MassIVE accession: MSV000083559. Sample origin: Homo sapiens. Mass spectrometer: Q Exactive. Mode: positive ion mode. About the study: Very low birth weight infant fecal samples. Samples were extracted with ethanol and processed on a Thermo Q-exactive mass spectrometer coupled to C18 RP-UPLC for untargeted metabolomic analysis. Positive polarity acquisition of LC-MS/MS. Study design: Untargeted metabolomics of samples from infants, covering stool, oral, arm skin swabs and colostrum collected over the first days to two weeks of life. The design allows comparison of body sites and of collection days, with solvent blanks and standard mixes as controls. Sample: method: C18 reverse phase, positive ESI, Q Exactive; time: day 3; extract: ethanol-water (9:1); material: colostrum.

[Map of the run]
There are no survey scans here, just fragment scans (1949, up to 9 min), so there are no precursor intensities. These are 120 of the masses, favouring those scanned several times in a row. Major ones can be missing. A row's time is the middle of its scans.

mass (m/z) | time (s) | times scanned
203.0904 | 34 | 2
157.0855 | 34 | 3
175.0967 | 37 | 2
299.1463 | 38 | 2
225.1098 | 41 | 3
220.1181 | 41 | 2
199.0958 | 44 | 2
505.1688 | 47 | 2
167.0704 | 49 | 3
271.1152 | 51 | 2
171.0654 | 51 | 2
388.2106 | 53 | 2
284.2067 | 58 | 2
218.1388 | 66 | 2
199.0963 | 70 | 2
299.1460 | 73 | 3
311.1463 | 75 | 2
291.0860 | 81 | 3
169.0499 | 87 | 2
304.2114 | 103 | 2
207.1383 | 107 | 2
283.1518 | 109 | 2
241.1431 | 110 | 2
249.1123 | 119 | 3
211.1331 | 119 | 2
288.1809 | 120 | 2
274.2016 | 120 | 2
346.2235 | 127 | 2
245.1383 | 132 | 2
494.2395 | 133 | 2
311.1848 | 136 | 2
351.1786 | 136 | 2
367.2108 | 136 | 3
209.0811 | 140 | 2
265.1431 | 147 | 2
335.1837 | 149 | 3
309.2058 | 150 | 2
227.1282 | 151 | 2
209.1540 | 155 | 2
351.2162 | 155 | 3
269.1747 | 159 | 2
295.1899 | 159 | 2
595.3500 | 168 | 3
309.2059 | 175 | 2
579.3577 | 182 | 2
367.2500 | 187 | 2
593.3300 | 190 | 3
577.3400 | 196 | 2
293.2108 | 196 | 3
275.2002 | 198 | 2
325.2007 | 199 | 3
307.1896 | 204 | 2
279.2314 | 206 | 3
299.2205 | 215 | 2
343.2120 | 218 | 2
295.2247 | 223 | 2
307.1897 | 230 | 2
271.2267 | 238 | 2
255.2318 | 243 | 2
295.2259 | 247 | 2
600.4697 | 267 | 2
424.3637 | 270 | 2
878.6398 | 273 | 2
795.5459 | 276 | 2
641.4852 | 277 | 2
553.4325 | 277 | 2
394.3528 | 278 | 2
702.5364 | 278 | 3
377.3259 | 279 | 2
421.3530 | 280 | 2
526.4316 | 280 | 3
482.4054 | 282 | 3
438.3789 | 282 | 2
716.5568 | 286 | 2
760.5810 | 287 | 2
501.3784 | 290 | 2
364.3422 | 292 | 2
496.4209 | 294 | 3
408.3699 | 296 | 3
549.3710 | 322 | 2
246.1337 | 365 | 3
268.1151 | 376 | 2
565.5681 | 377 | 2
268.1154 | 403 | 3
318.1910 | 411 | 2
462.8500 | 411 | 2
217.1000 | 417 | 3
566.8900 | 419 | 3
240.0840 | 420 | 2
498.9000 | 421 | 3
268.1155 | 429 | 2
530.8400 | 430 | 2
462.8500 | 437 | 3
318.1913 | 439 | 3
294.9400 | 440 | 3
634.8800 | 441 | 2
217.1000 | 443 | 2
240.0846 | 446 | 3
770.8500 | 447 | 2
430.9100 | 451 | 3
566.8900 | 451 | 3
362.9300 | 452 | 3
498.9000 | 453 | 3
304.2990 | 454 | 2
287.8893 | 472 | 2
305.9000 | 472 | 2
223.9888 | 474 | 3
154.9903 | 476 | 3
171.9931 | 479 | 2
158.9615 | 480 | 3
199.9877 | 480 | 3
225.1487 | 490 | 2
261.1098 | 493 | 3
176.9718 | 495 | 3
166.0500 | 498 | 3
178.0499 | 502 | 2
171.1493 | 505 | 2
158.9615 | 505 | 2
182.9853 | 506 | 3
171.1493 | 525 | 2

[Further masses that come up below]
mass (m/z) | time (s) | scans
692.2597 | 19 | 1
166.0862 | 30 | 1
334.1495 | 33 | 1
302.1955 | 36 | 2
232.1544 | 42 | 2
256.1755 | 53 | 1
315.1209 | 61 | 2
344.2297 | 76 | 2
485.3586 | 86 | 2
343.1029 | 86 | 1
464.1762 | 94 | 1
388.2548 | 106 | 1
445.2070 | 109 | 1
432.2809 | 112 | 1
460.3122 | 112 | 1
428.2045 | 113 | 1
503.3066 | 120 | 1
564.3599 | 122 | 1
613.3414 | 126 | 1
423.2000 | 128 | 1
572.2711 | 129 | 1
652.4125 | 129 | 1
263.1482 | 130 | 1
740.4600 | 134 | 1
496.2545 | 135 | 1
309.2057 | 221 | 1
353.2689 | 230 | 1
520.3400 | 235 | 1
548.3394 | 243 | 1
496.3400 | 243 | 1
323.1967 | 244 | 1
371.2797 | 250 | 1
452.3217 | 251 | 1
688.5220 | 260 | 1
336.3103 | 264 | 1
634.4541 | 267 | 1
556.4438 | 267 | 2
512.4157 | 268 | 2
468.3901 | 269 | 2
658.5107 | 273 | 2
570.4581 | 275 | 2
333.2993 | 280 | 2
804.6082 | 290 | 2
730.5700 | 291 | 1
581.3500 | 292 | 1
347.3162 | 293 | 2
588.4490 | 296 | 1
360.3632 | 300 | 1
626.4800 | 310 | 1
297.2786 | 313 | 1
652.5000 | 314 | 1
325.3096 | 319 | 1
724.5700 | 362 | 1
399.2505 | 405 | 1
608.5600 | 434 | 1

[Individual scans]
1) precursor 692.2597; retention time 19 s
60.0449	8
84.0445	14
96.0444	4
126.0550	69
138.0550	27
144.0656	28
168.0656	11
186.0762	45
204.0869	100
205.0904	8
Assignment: [M+H]+ of C26H45NO20; a weak lead is alpha-Galp-(1->4)-[alpha-Fucp-(1->2)]-Galp-(1->4)-GlcpNAc, CC(=O)NC1C(O)OC(CO)C(OC2OC(CO)C(OC3OC(CO)C(O)C(O)C3O)C(O)C2OC2OC(C)C(O)C(O)C2O)C1O or something close to it. (p = 0.52).
Peak assignments: 60.0449 C2H6NO+; 84.0445 C4H6NO+; 96.0444 C5H6NO+; 126.0550 C6H8NO2+; 138.0550 C7H8NO2+; 144.0656 C6H10NO3+; 168.0656 C8H10NO3+; 186.0762 C8H12NO4+; 204.0869 C8H14NO5+

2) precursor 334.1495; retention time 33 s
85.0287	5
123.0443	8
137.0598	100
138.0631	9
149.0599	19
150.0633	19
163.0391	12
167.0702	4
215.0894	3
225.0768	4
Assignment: Likely 2-Hydroxy-4-(2-hydroxyethyl)phenyl-beta-D-glucopyranoside, OCCc1ccc(OC2OC(CO)C(O)C(O)C2O)c(O)c1 or a close isomer (C14H20O8, [M+NH4]+). (p = 0.77).
Peak assignments: 85.0287 C4H5O2+; 123.0443 C7H7O2+; 137.0598 C8H9O2+; 149.0599 C9H9O2+; 163.0391 C9H7O3+; 167.0702 C9H11O3+; 225.0768 C11H13O5+

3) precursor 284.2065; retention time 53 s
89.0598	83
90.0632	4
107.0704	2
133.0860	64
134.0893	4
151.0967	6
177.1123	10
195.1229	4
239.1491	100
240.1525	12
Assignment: Tentatively 3,6,9,12,15-Pentaoxaheptadecan-1-ol, CCOCCOCCOCCOCCOCCO (C12H26O6, [M+NH4]+). (p = 0.55).
Candidates for C12H26O6 [M+NH4]+, with the chance of each: 3,6,9,12,15-Pentaoxaheptadecan-1-ol, CCOCCOCCOCCOCCOCCO, p=55%; not listed, p=45%
Peak assignments: 89.0598 C4H9O2+; 151.0967 C6H15O4+; 195.1229 C8H19O5+; 239.1491 C10H23O6+

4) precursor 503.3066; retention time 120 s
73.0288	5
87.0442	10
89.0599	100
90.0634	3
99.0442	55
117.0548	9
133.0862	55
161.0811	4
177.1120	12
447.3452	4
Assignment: Tentative: undecaethylene glycol (C22H46O12, [M+H]+), OCCOCCOCCOCCOCCOCCOCCOCCOCCOCCOCCO, or a close isomer.
Peak assignments: 87.0442 C4H7O2+; 89.0599 C4H9O2+; 177.1120 C8H17O4+

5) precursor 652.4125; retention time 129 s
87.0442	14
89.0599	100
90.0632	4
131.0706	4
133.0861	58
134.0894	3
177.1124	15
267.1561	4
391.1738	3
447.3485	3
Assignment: Tentative: HO-PEG14-OH (C28H58O15, [M+NH4]+), OCCOCCOCCOCCOCCOCCOCCOCCOCCOCCOCCOCCOCCOCCO, or a close isomer.
Peak assignments: 87.0442 C4H7O2+; 89.0599 C4H9O2+; 131.0706 C6H11O3+; 177.1124 C8H17O4+

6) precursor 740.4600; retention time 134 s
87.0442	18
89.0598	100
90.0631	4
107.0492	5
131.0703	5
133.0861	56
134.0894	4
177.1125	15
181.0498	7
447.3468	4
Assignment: Likely HO-PEG16-OH, OCCOCCOCCOCCOCCOCCOCCOCCOCCOCCOCCOCCOCCOCCOCCOCCO (C32H66O17, [M+NH4]+). (p = 0.83).
Candidates for C32H66O17 [M+NH4]+, with the chance of each: HO-PEG16-OH, OCCOCCOCCOCCOCCOCCOCCOCCOCCOCCOCCOCCOCCOCCOCCOCCO, p=83%; not listed, p=17%
Peak assignments: 87.0442 C4H7O2+; 89.0598 C4H9O2+ from *CCOCCO; 107.0492 C7H7O+; 131.0703 C6H11O3+; 177.1125 C8H17O4+ from *CCOCCOCCOCCO; 181.0498 C9H9O4+

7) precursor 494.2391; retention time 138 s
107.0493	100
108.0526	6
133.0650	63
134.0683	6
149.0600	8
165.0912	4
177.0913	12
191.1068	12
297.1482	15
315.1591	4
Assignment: Level 2: 1,7-bis(4-hydroxyphenyl)-5-[(2R,3R,4S,5S,6R)-3,4,5-trihydroxy-6-(hydroxymethyl)oxan-2-yl]oxyheptan-3-one | C25H32O9 | [M+NH4]+ | O=C(CCc1ccc(O)cc1)CC(CCc1ccc(O)cc1)OC1OC(CO)C(O)C(O)C1O Stereochemistry is not determined.
Peak assignments: 107.0493 C7H7O+; 133.0650 C9H9O+; 149.0600 C9H9O2+; 165.0912 C10H13O2+; 177.0913 C11H13O2+; 191.1068 C12H15O2+; 297.1482 C19H21O3+; 315.1591 C19H23O4+

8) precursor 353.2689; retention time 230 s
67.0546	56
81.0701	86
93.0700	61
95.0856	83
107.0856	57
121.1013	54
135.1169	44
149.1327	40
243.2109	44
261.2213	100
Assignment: Tentatively the lipid MG 18:3 (C21H36O4, [M+H]+). (p = 0.57).
Peak assignments: 67.0546 C5H7+; 81.0701 C6H9+; 93.0700 C7H9+; 95.0856 C7H11+; 107.0856 C8H11+; 135.1169 C10H15+; 149.1327 C11H17+; 243.2109 C18H27+; 261.2213 C18H29O+

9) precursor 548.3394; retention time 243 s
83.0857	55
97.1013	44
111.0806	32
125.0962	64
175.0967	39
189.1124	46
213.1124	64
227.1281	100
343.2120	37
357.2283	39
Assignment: [M+NH4]+ of C27H46O10; a weak lead is CCCCCCCC(=O)OCC(COC(=O)CCC(=O)OC(C)CC(=O)O)OC(=O)CCCCCCC or something close to it. (p = 0.52).
Peak assignments: 83.0857 C6H11+; 97.1013 C7H13+; 111.0806 C7H11O+; 175.0967 C8H15O4+; 189.1124 C9H17O4+; 213.1124 C11H17O4+; 227.1281 C12H19O4+; 343.2120 C18H31O6+; 357.2283 C19H33O6+

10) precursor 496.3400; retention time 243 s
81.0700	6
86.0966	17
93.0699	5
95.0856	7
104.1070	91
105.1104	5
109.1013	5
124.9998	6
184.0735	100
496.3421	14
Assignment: Level 3: LPC 16:0 | C24H50NO7P | [M+H]+. Branching and the place of the chain on the backbone are not determined.
Peak assignments: 81.0700 C6H9+; 86.0966 C5H12N+; 93.0699 C7H9+; 95.0856 C7H11+; 104.1070 C5H14NO+; 109.1013 C8H13+; 124.9998 C2H6O4P+; 184.0735 C5H15NO4P+; 496.3421 C24H51NO7P+ (precursor)

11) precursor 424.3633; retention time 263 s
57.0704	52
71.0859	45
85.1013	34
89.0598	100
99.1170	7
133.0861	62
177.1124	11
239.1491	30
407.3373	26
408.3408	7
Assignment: [M+NH4]+ of C22H46O6; a weak lead is Laureth-5, CCCCCCCCCCCCOCCOCCOCCOCCOCCO or something close to it. (p = 0.69). Class: Organooxygen compounds.
Peak assignments: 57.0704 C4H9+; 71.0859 C5H11+; 85.1013 C6H13+; 99.1170 C7H15+; 239.1491 C10H23O6+; 407.3373 C22H47O6+

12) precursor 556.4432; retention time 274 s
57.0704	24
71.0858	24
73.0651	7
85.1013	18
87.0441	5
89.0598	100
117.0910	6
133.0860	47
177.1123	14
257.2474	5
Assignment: Likely Octaethylene glycol monododecyl ether, CCCCCCCCCCCCOCCOCCOCCOCCOCCOCCOCCOCCO or a close isomer (C28H58O9, [M+NH4]+). (p = 0.74). Class: Organooxygen compounds.
Peak assignments: 57.0704 C4H9+; 71.0858 C5H11+; 73.0651 C4H9O+; 85.1013 C6H13+; 87.0441 C4H7O2+; 89.0598 C4H9O2+; 117.0910 C6H13O2+; 177.1123 C8H17O4+; 257.2474 C16H33O2+

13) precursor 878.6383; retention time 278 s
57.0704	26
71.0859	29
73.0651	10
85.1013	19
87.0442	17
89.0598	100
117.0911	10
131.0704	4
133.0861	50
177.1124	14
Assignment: [M+NH4]+ of C43H88O16; a weak lead is CCCCCCCCCCCCCOCCOCCOCCOCCOCCOCCOCCOCCOCCOCCOCCOCCOCCOCCOCCO or something close to it. (p = 0.51).
Candidates for C43H88O16 [M+NH4]+, with the chance of each: CCCCCCCCCCCCCOCCOCCOCCOCCOCCOCCOCCOCCOCCOCCOCCOCCOCCOCCOCCO, p=28%; CC(C)CCCCCCCCCCOCCOCCOCCOCCOCCOCCOCCOCCOCCOCCOCCOCCOCCOCCOCCO, p=7%; not listed, p=65%
Peak assignments: 57.0704 C4H9+; 71.0859 C5H11+; 73.0651 C4H9O+; 85.1013 C6H13+; 87.0442 C4H7O2+; 89.0598 C4H9O2+; 117.0911 C6H13O2+; 131.0704 C6H11O3+; 177.1124 C8H17O4+

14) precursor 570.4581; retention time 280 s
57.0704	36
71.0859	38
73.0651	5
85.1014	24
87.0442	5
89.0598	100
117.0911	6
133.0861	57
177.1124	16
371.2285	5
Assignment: [M+NH4]+ of C29H60O9; a weak lead is CCCCCCCCCCCCCOCCOCCOCCOCCOCCOCCOCCOCCO or something close to it. (p = 0.52).
Candidates for C29H60O9 [M+NH4]+, with the chance of each: CCCCCCCCCCCCCOCCOCCOCCOCCOCCOCCOCCOCCO, p=41%; CC(C)CCCCCCCCCCOCCOCCOCCOCCOCCOCCOCCOCCO, p=10%; not listed, p=49%
Peak assignments: 57.0704 C4H9+; 71.0859 C5H11+; 73.0651 C4H9O+; 85.1014 C6H13+; 87.0442 C4H7O2+; 89.0598 C4H9O2+; 117.0911 C6H13O2+; 177.1124 C8H17O4+; 371.2285 C16H35O9+

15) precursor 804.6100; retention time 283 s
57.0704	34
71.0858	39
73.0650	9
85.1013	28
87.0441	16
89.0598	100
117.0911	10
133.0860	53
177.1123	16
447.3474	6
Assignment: [M+NH4]+ of C40H82O14; a weak lead is CCCCCCCCCCCCCCOCCOCCOCCOCCOCCOCCOCCOCCOCCOCCOCCOCCOCCO or something close to it. (p = 0.52).
Peak assignments: 57.0704 C4H9+; 71.0858 C5H11+; 73.0650 C4H9O+; 85.1013 C6H13+; 87.0441 C4H7O2+; 89.0598 C4H9O2+; 117.0911 C6H13O2+; 177.1123 C8H17O4+

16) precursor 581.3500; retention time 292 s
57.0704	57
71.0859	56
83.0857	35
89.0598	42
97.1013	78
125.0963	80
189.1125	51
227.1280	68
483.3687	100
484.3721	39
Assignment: Probably PA 25:1;O2, C28H53O10P, as [M+H]+. (p = 0.85).
Peak assignments: 57.0704 C4H9+; 71.0859 C5H11+; 83.0857 C6H11+; 89.0598 C4H9O2+; 97.1013 C7H13+; 189.1125 C9H17O4+; 227.1280 C12H19O4+; 483.3687 C28H51O6+

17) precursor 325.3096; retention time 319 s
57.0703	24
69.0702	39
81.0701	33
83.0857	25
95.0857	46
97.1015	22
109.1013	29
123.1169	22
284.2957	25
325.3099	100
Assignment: Probably FA 21:1, C21H40O2, as [M+H]+. (p = 0.79).
Peak assignments: 57.0703 C4H9+; 69.0702 C5H9+; 81.0701 C6H9+; 83.0857 C6H11+; 95.0857 C7H11+; 97.1015 C7H13+; 109.1013 C8H13+; 123.1169 C9H15+; 325.3099 C21H41O2+ (precursor)

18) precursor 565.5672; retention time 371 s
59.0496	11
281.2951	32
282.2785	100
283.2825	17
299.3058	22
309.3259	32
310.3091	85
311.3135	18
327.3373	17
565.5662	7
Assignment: Likely N-[2-(hexadecanoylamino)ethyl]octadecanamide, CCCCCCCCCCCCCCCCCC(=O)NCCNC(=O)CCCCCCCCCCCCCCC or a close isomer (C36H72N2O2, [M+H]+). (p = 0.73).
Peak assignments: 59.0496 C3H7O+; 281.2951 C18H37N2+; 282.2785 C18H36NO+; 299.3058 C18H39N2O+; 309.3259 C20H41N2+; 310.3091 C20H40NO+; 327.3373 C20H43N2O+; 565.5662 C36H73N2O2+ (precursor)

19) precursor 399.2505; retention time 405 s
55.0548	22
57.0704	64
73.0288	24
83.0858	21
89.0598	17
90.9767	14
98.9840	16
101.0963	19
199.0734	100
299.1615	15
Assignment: Best structure, with high confidence: Tri(butoxyethyl)phosphate, CCCCOCCOP(=O)(OCCOCCCC)OCCOCCCC (C18H39O7P, [M+H]+). (p = 0.92).
Candidates for C18H39O7P [M+H]+, with the chance of each: Tri(butoxyethyl)phosphate, CCCCOCCOP(=O)(OCCOCCCC)OCCOCCCC, p=92%; not listed, p=8%
Peak assignments: 55.0548 C4H7+; 57.0704 C4H9+ from *CCCC; 73.0288 C3H5O2+; 83.0858 C6H11+; 89.0598 C4H9O2+; 98.9840 H4O4P+; 101.0963 C6H13O+ from *CCOCCCC; 199.0734 C6H16O5P+; 299.1615 C12H28O6P+ from *OP(=O)(OCCOCCCC)OCCOCCCC

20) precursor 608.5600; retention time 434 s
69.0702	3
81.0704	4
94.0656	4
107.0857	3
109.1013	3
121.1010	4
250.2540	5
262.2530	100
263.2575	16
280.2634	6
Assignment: Tentatively the lipid Cer 38:2;O3 (C38H73NO4, [M+H]+). (p = 0.88).
Peak assignments: 94.0656 C6H8N+; 250.2540 C17H32N+; 262.2530 C18H32N+; 280.2634 C18H34NO+

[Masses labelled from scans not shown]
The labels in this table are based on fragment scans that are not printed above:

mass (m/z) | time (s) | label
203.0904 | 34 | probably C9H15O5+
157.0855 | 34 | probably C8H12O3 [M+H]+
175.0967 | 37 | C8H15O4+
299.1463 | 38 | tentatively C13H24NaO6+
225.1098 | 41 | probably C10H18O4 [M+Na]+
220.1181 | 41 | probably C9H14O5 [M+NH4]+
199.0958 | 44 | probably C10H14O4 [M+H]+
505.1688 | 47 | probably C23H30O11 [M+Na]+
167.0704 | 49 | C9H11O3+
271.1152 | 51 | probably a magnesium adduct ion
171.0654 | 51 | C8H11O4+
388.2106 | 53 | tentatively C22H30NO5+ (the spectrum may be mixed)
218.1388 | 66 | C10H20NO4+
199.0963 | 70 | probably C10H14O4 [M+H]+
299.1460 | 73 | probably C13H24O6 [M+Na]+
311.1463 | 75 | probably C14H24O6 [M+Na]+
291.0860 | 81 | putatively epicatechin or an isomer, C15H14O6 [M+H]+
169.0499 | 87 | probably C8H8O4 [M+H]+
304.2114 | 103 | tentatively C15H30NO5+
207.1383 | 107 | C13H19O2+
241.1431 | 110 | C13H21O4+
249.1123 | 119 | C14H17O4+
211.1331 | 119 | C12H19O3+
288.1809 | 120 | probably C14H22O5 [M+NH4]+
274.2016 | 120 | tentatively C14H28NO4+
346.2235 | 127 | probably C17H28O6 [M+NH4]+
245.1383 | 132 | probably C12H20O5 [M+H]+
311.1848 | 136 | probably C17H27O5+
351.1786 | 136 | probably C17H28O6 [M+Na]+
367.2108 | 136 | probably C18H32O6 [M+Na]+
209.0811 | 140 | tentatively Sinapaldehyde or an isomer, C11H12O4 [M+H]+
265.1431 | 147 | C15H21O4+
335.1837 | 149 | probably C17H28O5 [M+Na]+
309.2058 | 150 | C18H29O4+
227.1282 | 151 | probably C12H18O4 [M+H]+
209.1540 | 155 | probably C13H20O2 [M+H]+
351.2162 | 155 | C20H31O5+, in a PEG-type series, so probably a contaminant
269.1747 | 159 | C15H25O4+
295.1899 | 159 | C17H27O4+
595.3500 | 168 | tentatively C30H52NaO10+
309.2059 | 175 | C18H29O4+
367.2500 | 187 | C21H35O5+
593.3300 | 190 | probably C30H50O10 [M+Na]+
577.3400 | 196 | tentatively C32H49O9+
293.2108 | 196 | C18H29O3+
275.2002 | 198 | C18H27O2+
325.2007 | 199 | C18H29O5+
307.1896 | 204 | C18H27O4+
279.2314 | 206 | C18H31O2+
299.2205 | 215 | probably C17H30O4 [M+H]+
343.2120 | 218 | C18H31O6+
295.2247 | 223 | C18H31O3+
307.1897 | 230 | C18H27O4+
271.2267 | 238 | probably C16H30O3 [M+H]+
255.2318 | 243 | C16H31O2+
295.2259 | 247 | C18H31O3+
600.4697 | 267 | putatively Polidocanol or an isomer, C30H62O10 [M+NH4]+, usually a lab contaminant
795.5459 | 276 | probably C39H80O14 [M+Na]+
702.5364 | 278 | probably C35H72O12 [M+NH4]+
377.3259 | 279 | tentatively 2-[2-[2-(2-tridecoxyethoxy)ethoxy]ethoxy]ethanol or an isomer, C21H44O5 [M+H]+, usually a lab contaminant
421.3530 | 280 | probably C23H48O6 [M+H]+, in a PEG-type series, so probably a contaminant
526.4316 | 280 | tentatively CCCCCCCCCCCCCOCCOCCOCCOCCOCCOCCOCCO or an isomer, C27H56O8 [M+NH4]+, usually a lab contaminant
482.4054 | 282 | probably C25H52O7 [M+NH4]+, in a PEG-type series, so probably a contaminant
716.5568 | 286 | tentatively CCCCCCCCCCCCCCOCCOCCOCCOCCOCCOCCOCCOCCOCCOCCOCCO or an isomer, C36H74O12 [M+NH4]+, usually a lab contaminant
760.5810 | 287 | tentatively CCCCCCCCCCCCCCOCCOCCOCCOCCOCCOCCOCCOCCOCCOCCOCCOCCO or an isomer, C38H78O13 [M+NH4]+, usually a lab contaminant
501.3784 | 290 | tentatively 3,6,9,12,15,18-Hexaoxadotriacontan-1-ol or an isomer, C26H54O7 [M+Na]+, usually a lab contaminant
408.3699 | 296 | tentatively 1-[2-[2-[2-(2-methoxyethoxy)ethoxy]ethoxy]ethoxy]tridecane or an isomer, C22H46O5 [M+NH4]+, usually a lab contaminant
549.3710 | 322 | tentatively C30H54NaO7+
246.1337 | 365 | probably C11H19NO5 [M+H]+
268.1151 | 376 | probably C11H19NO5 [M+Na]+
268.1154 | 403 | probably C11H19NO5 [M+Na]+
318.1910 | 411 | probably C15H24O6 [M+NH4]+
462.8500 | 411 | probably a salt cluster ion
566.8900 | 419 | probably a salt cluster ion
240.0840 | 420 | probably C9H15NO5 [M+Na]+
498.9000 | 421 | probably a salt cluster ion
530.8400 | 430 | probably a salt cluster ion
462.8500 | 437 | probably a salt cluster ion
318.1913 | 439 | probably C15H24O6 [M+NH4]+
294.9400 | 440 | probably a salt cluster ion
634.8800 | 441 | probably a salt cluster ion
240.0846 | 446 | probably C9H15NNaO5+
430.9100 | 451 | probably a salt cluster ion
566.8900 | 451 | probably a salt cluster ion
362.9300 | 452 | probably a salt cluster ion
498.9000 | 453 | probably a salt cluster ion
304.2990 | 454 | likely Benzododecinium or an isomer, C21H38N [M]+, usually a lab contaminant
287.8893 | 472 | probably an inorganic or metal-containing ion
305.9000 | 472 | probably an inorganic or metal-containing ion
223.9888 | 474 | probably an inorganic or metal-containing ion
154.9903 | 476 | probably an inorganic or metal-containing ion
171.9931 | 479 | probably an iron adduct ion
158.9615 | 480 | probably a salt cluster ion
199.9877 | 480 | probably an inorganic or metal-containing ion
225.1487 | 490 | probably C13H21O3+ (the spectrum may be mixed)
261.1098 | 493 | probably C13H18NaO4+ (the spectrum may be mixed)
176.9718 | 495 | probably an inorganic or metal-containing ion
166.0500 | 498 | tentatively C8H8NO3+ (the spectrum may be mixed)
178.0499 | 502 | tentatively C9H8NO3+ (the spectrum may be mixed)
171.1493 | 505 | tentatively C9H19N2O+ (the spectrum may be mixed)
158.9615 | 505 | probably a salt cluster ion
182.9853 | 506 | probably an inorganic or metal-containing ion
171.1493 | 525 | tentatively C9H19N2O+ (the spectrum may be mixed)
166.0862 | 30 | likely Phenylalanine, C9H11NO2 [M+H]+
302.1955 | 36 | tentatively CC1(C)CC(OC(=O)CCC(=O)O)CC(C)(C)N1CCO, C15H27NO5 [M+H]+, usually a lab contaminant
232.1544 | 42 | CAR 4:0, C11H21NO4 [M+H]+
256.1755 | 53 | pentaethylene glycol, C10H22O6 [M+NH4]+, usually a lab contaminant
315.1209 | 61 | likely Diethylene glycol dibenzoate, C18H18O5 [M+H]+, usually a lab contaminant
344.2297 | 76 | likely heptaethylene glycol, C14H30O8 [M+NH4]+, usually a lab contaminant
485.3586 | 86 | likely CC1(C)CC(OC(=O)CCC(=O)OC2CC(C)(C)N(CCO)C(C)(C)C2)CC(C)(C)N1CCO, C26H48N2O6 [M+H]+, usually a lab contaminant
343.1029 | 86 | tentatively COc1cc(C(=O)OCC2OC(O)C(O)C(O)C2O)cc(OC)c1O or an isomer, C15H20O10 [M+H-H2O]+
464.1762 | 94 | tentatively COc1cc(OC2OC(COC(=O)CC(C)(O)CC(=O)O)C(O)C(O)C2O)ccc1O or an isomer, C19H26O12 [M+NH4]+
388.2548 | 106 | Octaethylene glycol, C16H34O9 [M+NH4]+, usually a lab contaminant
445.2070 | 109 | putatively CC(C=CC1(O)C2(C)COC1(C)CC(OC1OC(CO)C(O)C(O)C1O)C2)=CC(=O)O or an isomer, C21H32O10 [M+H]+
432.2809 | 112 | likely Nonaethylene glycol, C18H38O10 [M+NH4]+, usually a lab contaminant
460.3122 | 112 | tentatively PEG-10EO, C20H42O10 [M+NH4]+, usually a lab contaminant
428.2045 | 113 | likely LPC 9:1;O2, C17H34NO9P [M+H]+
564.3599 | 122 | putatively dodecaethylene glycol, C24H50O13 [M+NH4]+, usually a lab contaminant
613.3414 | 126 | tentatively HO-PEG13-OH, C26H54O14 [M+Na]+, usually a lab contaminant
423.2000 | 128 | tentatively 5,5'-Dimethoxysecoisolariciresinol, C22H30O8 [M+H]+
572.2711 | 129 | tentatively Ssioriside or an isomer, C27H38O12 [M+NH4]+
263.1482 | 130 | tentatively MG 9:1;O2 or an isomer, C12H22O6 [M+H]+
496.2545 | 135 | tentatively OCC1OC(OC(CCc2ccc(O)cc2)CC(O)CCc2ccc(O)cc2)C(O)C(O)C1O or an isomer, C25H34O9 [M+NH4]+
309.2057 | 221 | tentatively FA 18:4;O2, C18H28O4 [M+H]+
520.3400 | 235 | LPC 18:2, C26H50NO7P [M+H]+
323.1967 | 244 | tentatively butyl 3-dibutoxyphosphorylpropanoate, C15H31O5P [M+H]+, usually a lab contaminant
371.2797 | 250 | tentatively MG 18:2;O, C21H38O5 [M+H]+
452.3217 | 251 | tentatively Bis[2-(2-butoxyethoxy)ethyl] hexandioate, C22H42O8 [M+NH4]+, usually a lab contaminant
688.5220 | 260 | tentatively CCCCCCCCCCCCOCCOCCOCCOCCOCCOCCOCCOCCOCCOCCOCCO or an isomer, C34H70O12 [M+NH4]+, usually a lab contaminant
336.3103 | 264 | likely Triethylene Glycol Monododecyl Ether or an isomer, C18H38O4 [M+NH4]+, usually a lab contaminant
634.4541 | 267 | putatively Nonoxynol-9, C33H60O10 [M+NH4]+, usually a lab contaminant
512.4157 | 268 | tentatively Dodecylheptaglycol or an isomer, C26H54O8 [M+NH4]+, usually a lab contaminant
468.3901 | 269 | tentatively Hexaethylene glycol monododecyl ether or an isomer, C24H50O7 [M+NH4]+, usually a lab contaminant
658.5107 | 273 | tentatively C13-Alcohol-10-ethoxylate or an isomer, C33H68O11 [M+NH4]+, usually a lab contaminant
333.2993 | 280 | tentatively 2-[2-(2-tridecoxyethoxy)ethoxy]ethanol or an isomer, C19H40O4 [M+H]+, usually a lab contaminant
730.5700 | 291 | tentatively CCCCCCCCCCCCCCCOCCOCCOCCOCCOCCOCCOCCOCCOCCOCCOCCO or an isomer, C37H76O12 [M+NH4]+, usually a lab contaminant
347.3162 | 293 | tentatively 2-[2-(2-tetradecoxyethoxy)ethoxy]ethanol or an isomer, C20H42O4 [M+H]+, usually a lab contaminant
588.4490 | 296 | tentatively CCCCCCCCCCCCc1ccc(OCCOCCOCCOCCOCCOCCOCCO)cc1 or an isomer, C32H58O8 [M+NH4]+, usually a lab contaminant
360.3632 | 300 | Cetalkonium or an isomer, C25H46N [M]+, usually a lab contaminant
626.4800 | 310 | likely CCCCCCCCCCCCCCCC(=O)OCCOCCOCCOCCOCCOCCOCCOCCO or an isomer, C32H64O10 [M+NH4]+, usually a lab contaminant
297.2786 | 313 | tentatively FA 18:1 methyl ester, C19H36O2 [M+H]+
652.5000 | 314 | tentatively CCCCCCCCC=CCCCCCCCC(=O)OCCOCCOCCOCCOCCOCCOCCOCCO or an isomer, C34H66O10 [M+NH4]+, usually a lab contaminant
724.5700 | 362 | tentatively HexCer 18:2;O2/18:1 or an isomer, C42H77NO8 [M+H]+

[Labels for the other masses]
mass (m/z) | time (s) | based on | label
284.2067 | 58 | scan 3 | tentatively 3,6,9,12,15-Pentaoxaheptadecan-1-ol, C12H26O6 [M+NH4]+, usually a lab contaminant
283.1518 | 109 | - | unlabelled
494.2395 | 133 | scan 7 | putatively 1,7-bis(4-hydroxyphenyl)-5-[(2R,3R,4S,5S,6R)-3,4,5-trihydroxy-6-(hydroxymethyl)oxan-2-yl]oxyheptan-3-one or an isomer, C25H32O9 [M+NH4]+
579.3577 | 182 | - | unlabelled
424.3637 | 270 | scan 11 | tentatively Laureth-5 or an isomer, C22H46O6 [M+NH4]+, usually a lab contaminant
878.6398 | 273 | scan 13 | tentatively CCCCCCCCCCCCCOCCOCCOCCOCCOCCOCCOCCOCCOCCOCCOCCOCCOCCOCCOCCO or an isomer, C43H88O16 [M+NH4]+, usually a lab contaminant
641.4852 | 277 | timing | probably [M+H]+ of the molecule that gives 658.5107 (tentatively C13-Alcohol-10-ethoxylate or an isomer), usually a lab contaminant
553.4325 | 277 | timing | probably [M+H]+ of the molecule that gives 570.4581 (tentatively CCCCCCCCCCCCCOCCOCCOCCOCCOCCOCCOCCOCCO or an isomer), usually a lab contaminant
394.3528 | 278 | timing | probably [M+NH4]+ of the molecule that gives 377.3259 (C21H44O5), usually a lab contaminant
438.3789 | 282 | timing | probably [M+NH4]+ of the molecule that gives 421.3530 (C23H48O6), in a PEG-type series, so probably a contaminant
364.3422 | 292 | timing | probably [M+NH4]+ of the molecule that gives 347.3162 (tentatively 2-[2-(2-tetradecoxyethoxy)ethoxy]ethanol or an isomer), usually a lab contaminant
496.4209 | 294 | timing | probably [M+NH4]+ of the molecule that gives 501.3784 (tentatively 3,6,9,12,15,18-Hexaoxadotriacontan-1-ol or an isomer), usually a lab contaminant
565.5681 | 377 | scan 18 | likely N-[2-(hexadecanoylamino)ethyl]octadecanamide or an isomer, C36H72N2O2 [M+H]+, usually a lab contaminant
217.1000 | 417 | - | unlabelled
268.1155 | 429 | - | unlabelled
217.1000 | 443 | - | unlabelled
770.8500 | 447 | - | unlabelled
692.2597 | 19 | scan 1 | tentatively alpha-Galp-(1->4)-[alpha-Fucp-(1->2)]-Galp-(1->4)-GlcpNAc or an isomer, C26H45NO20 [M+H]+
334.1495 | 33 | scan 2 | likely 2-Hydroxy-4-(2-hydroxyethyl)phenyl-beta-D-glucopyranoside or an isomer, C14H20O8 [M+NH4]+
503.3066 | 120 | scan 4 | tentatively undecaethylene glycol or an isomer, C22H46O12 [M+H]+, usually a lab contaminant
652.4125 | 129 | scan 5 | tentatively HO-PEG14-OH or an isomer, C28H58O15 [M+NH4]+, usually a lab contaminant
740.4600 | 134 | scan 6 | likely HO-PEG16-OH, C32H66O17 [M+NH4]+, usually a lab contaminant
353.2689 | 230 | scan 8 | tentatively MG 18:3, C21H36O4 [M+H]+
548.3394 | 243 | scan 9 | tentatively CCCCCCCC(=O)OCC(COC(=O)CCC(=O)OC(C)CC(=O)O)OC(=O)CCCCCCC or an isomer, C27H46O10 [M+NH4]+
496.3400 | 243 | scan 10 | LPC 16:0, C24H50NO7P [M+H]+
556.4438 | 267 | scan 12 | likely Octaethylene glycol monododecyl ether or an isomer, C28H58O9 [M+NH4]+, usually a lab contaminant
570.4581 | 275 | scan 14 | tentatively CCCCCCCCCCCCCOCCOCCOCCOCCOCCOCCOCCOCCO or an isomer, C29H60O9 [M+NH4]+, usually a lab contaminant
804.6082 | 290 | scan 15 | tentatively CCCCCCCCCCCCCCOCCOCCOCCOCCOCCOCCOCCOCCOCCOCCOCCOCCOCCO or an isomer, C40H82O14 [M+NH4]+, usually a lab contaminant
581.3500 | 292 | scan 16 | likely PA 25:1;O2, C28H53O10P [M+H]+
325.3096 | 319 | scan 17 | likely FA 21:1, C21H40O2 [M+H]+
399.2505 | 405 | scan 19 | Tri(butoxyethyl)phosphate, C18H39O7P [M+H]+, usually a lab contaminant
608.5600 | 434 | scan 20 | tentatively Cer 38:2;O3, C38H73NO4 [M+H]+

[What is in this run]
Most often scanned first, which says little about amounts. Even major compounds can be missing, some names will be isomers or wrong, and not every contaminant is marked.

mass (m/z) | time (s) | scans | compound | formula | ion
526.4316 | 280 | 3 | tentatively CCCCCCCCCCCCCOCCOCCOCCOCCOCCOCCOCCO or an isomer, usually a lab contaminant | C27H56O8 | [M+NH4]+
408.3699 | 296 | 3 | tentatively 1-[2-[2-[2-(2-methoxyethoxy)ethoxy]ethoxy]ethoxy]tridecane or an isomer, usually a lab contaminant | C22H46O5 | [M+NH4]+
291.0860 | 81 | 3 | putatively epicatechin or an isomer | C15H14O6 | [M+H]+
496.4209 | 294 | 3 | tentatively 3,6,9,12,15,18-Hexaoxadotriacontan-1-ol or an isomer, usually a lab contaminant | C26H54O7 | probably [M+NH4]+
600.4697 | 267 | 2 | putatively Polidocanol or an isomer, usually a lab contaminant | C30H62O10 | [M+NH4]+
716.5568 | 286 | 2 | tentatively CCCCCCCCCCCCCCOCCOCCOCCOCCOCCOCCOCCOCCOCCOCCOCCO or an isomer, usually a lab contaminant | C36H74O12 | [M+NH4]+
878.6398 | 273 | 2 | tentatively CCCCCCCCCCCCCOCCOCCOCCOCCOCCOCCOCCOCCOCCOCCOCCOCCOCCOCCOCCO or an isomer, usually a lab contaminant | C43H88O16 | [M+NH4]+
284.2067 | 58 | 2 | tentatively 3,6,9,12,15-Pentaoxaheptadecan-1-ol, usually a lab contaminant | C12H26O6 | [M+NH4]+
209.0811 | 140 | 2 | tentatively Sinapaldehyde or an isomer | C11H12O4 | [M+H]+
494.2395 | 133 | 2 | putatively 1,7-bis(4-hydroxyphenyl)-5-[(2R,3R,4S,5S,6R)-3,4,5-trihydroxy-6-(hydroxymethyl)oxan-2-yl]oxyheptan-3-one or an isomer | C25H32O9 | [M+NH4]+
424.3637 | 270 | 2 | tentatively Laureth-5 or an isomer, usually a lab contaminant | C22H46O6 | [M+NH4]+
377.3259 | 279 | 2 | tentatively 2-[2-[2-(2-tridecoxyethoxy)ethoxy]ethoxy]ethanol or an isomer, usually a lab contaminant | C21H44O5 | [M+H]+
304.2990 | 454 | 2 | likely Benzododecinium or an isomer, usually a lab contaminant | C21H38N | [M]+
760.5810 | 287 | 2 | tentatively CCCCCCCCCCCCCCOCCOCCOCCOCCOCCOCCOCCOCCOCCOCCOCCOCCO or an isomer, usually a lab contaminant | C38H78O13 | [M+NH4]+
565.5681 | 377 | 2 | likely N-[2-(hexadecanoylamino)ethyl]octadecanamide or an isomer, usually a lab contaminant | C36H72N2O2 | [M+H]+
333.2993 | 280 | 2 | tentatively 2-[2-(2-tridecoxyethoxy)ethoxy]ethanol or an isomer, usually a lab contaminant | C19H40O4 | [M+H]+
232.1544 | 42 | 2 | CAR 4:0 | C11H21NO4 | [M+H]+
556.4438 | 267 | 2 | likely Octaethylene glycol monododecyl ether or an isomer, usually a lab contaminant | C28H58O9 | [M+NH4]+
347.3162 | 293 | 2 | tentatively 2-[2-(2-tetradecoxyethoxy)ethoxy]ethanol or an isomer, usually a lab contaminant | C20H42O4 | [M+H]+
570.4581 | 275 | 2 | tentatively CCCCCCCCCCCCCOCCOCCOCCOCCOCCOCCOCCOCCO or an isomer, usually a lab contaminant | C29H60O9 | [M+NH4]+
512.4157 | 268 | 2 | tentatively Dodecylheptaglycol or an isomer, usually a lab contaminant | C26H54O8 | [M+NH4]+
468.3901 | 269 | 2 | tentatively Hexaethylene glycol monododecyl ether or an isomer, usually a lab contaminant | C24H50O7 | [M+NH4]+
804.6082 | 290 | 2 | tentatively CCCCCCCCCCCCCCOCCOCCOCCOCCOCCOCCOCCOCCOCCOCCOCCOCCOCCO or an isomer, usually a lab contaminant | C40H82O14 | [M+NH4]+
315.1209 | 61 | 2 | likely Diethylene glycol dibenzoate, usually a lab contaminant | C18H18O5 | [M+H]+
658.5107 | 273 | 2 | tentatively C13-Alcohol-10-ethoxylate or an isomer, usually a lab contaminant | C33H68O11 | [M+NH4]+
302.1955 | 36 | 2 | tentatively CC1(C)CC(OC(=O)CCC(=O)O)CC(C)(C)N1CCO, usually a lab contaminant | C15H27NO5 | [M+H]+
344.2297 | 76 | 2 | likely heptaethylene glycol, usually a lab contaminant | C14H30O8 | [M+NH4]+
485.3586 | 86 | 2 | likely CC1(C)CC(OC(=O)CCC(=O)OC2CC(C)(C)N(CCO)C(C)(C)C2)CC(C)(C)N1CCO, usually a lab contaminant | C26H48N2O6 | [M+H]+
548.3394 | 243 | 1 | tentatively CCCCCCCC(=O)OCC(COC(=O)CCC(=O)OC(C)CC(=O)O)OC(=O)CCCCCCC or an isomer | C27H46O10 | [M+NH4]+
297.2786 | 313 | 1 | tentatively FA 18:1 methyl ester | C19H36O2 | [M+H]+
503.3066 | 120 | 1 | tentatively undecaethylene glycol or an isomer, usually a lab contaminant | C22H46O12 | [M+H]+
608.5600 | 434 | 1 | tentatively Cer 38:2;O3 | C38H73NO4 | [M+H]+
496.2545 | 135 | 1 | tentatively OCC1OC(OC(CCc2ccc(O)cc2)CC(O)CCc2ccc(O)cc2)C(O)C(O)C1O or an isomer | C25H34O9 | [M+NH4]+
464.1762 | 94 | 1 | tentatively COc1cc(OC2OC(COC(=O)CC(C)(O)CC(=O)O)C(O)C(O)C2O)ccc1O or an isomer | C19H26O12 | [M+NH4]+
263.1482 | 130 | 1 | tentatively MG 9:1;O2 or an isomer | C12H22O6 | [M+H]+
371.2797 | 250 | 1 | tentatively MG 18:2;O | C21H38O5 | [M+H]+
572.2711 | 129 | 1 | tentatively Ssioriside or an isomer | C27H38O12 | [M+NH4]+
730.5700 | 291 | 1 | tentatively CCCCCCCCCCCCCCCOCCOCCOCCOCCOCCOCCOCCOCCOCCOCCOCCO or an isomer, usually a lab contaminant | C37H76O12 | [M+NH4]+
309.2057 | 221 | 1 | tentatively FA 18:4;O2 | C18H28O4 | [M+H]+
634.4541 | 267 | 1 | putatively Nonoxynol-9, usually a lab contaminant | C33H60O10 | [M+NH4]+
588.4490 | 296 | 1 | tentatively CCCCCCCCCCCCc1ccc(OCCOCCOCCOCCOCCOCCOCCO)cc1 or an isomer, usually a lab contaminant | C32H58O8 | [M+NH4]+
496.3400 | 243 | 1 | LPC 16:0 | C24H50NO7P | [M+H]+
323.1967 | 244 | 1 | tentatively butyl 3-dibutoxyphosphorylpropanoate, usually a lab contaminant | C15H31O5P | [M+H]+
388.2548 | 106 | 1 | Octaethylene glycol, usually a lab contaminant | C16H34O9 | [M+NH4]+
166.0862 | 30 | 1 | likely Phenylalanine | C9H11NO2 | [M+H]+
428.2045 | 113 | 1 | likely LPC 9:1;O2 | C17H34NO9P | [M+H]+
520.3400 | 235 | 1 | LPC 18:2 | C26H50NO7P | [M+H]+
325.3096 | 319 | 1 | likely FA 21:1 | C21H40O2 | [M+H]+
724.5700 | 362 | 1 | tentatively HexCer 18:2;O2/18:1 or an isomer | C42H77NO8 | [M+H]+
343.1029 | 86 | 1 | tentatively COc1cc(C(=O)OCC2OC(O)C(O)C(O)C2O)cc(OC)c1O or an isomer | C15H20O10 | [M+H-H2O]+
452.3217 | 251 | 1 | tentatively Bis[2-(2-butoxyethoxy)ethyl] hexandioate, usually a lab contaminant | C22H42O8 | [M+NH4]+
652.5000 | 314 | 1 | tentatively CCCCCCCCC=CCCCCCCCC(=O)OCCOCCOCCOCCOCCOCCOCCOCCO or an isomer, usually a lab contaminant | C34H66O10 | [M+NH4]+
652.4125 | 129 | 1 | tentatively HO-PEG14-OH or an isomer, usually a lab contaminant | C28H58O15 | [M+NH4]+
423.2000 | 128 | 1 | tentatively 5,5'-Dimethoxysecoisolariciresinol | C22H30O8 | [M+H]+
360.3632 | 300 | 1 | Cetalkonium or an isomer, usually a lab contaminant | C25H46N | [M]+
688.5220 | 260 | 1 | tentatively CCCCCCCCCCCCOCCOCCOCCOCCOCCOCCOCCOCCOCCOCCOCCO or an isomer, usually a lab contaminant | C34H70O12 | [M+NH4]+
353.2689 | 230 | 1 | tentatively MG 18:3 | C21H36O4 | [M+H]+
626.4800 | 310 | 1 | likely CCCCCCCCCCCCCCCC(=O)OCCOCCOCCOCCOCCOCCOCCOCCO or an isomer, usually a lab contaminant | C32H64O10 | [M+NH4]+
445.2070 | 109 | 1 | putatively CC(C=CC1(O)C2(C)COC1(C)CC(OC1OC(CO)C(O)C(O)C1O)C2)=CC(=O)O or an isomer | C21H32O10 | [M+H]+
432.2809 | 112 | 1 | likely Nonaethylene glycol, usually a lab contaminant | C18H38O10 | [M+NH4]+
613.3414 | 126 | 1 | tentatively HO-PEG13-OH, usually a lab contaminant | C26H54O14 | [M+Na]+
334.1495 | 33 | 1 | likely 2-Hydroxy-4-(2-hydroxyethyl)phenyl-beta-D-glucopyranoside or an isomer | C14H20O8 | [M+NH4]+
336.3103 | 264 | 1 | likely Triethylene Glycol Monododecyl Ether or an isomer, usually a lab contaminant | C18H38O4 | [M+NH4]+
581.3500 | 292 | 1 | likely PA 25:1;O2 | C28H53O10P | [M+H]+
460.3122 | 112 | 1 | tentatively PEG-10EO, usually a lab contaminant | C20H42O10 | [M+NH4]+
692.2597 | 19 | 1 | tentatively alpha-Galp-(1->4)-[alpha-Fucp-(1->2)]-Galp-(1->4)-GlcpNAc or an isomer | C26H45NO20 | [M+H]+
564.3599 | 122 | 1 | putatively dodecaethylene glycol, usually a lab contaminant | C24H50O13 | [M+NH4]+
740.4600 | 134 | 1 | likely HO-PEG16-OH, usually a lab contaminant | C32H66O17 | [M+NH4]+
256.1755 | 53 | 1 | pentaethylene glycol, usually a lab contaminant | C10H22O6 | [M+NH4]+
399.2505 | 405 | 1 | Tri(butoxyethyl)phosphate, usually a lab contaminant | C18H39O7P | [M+H]+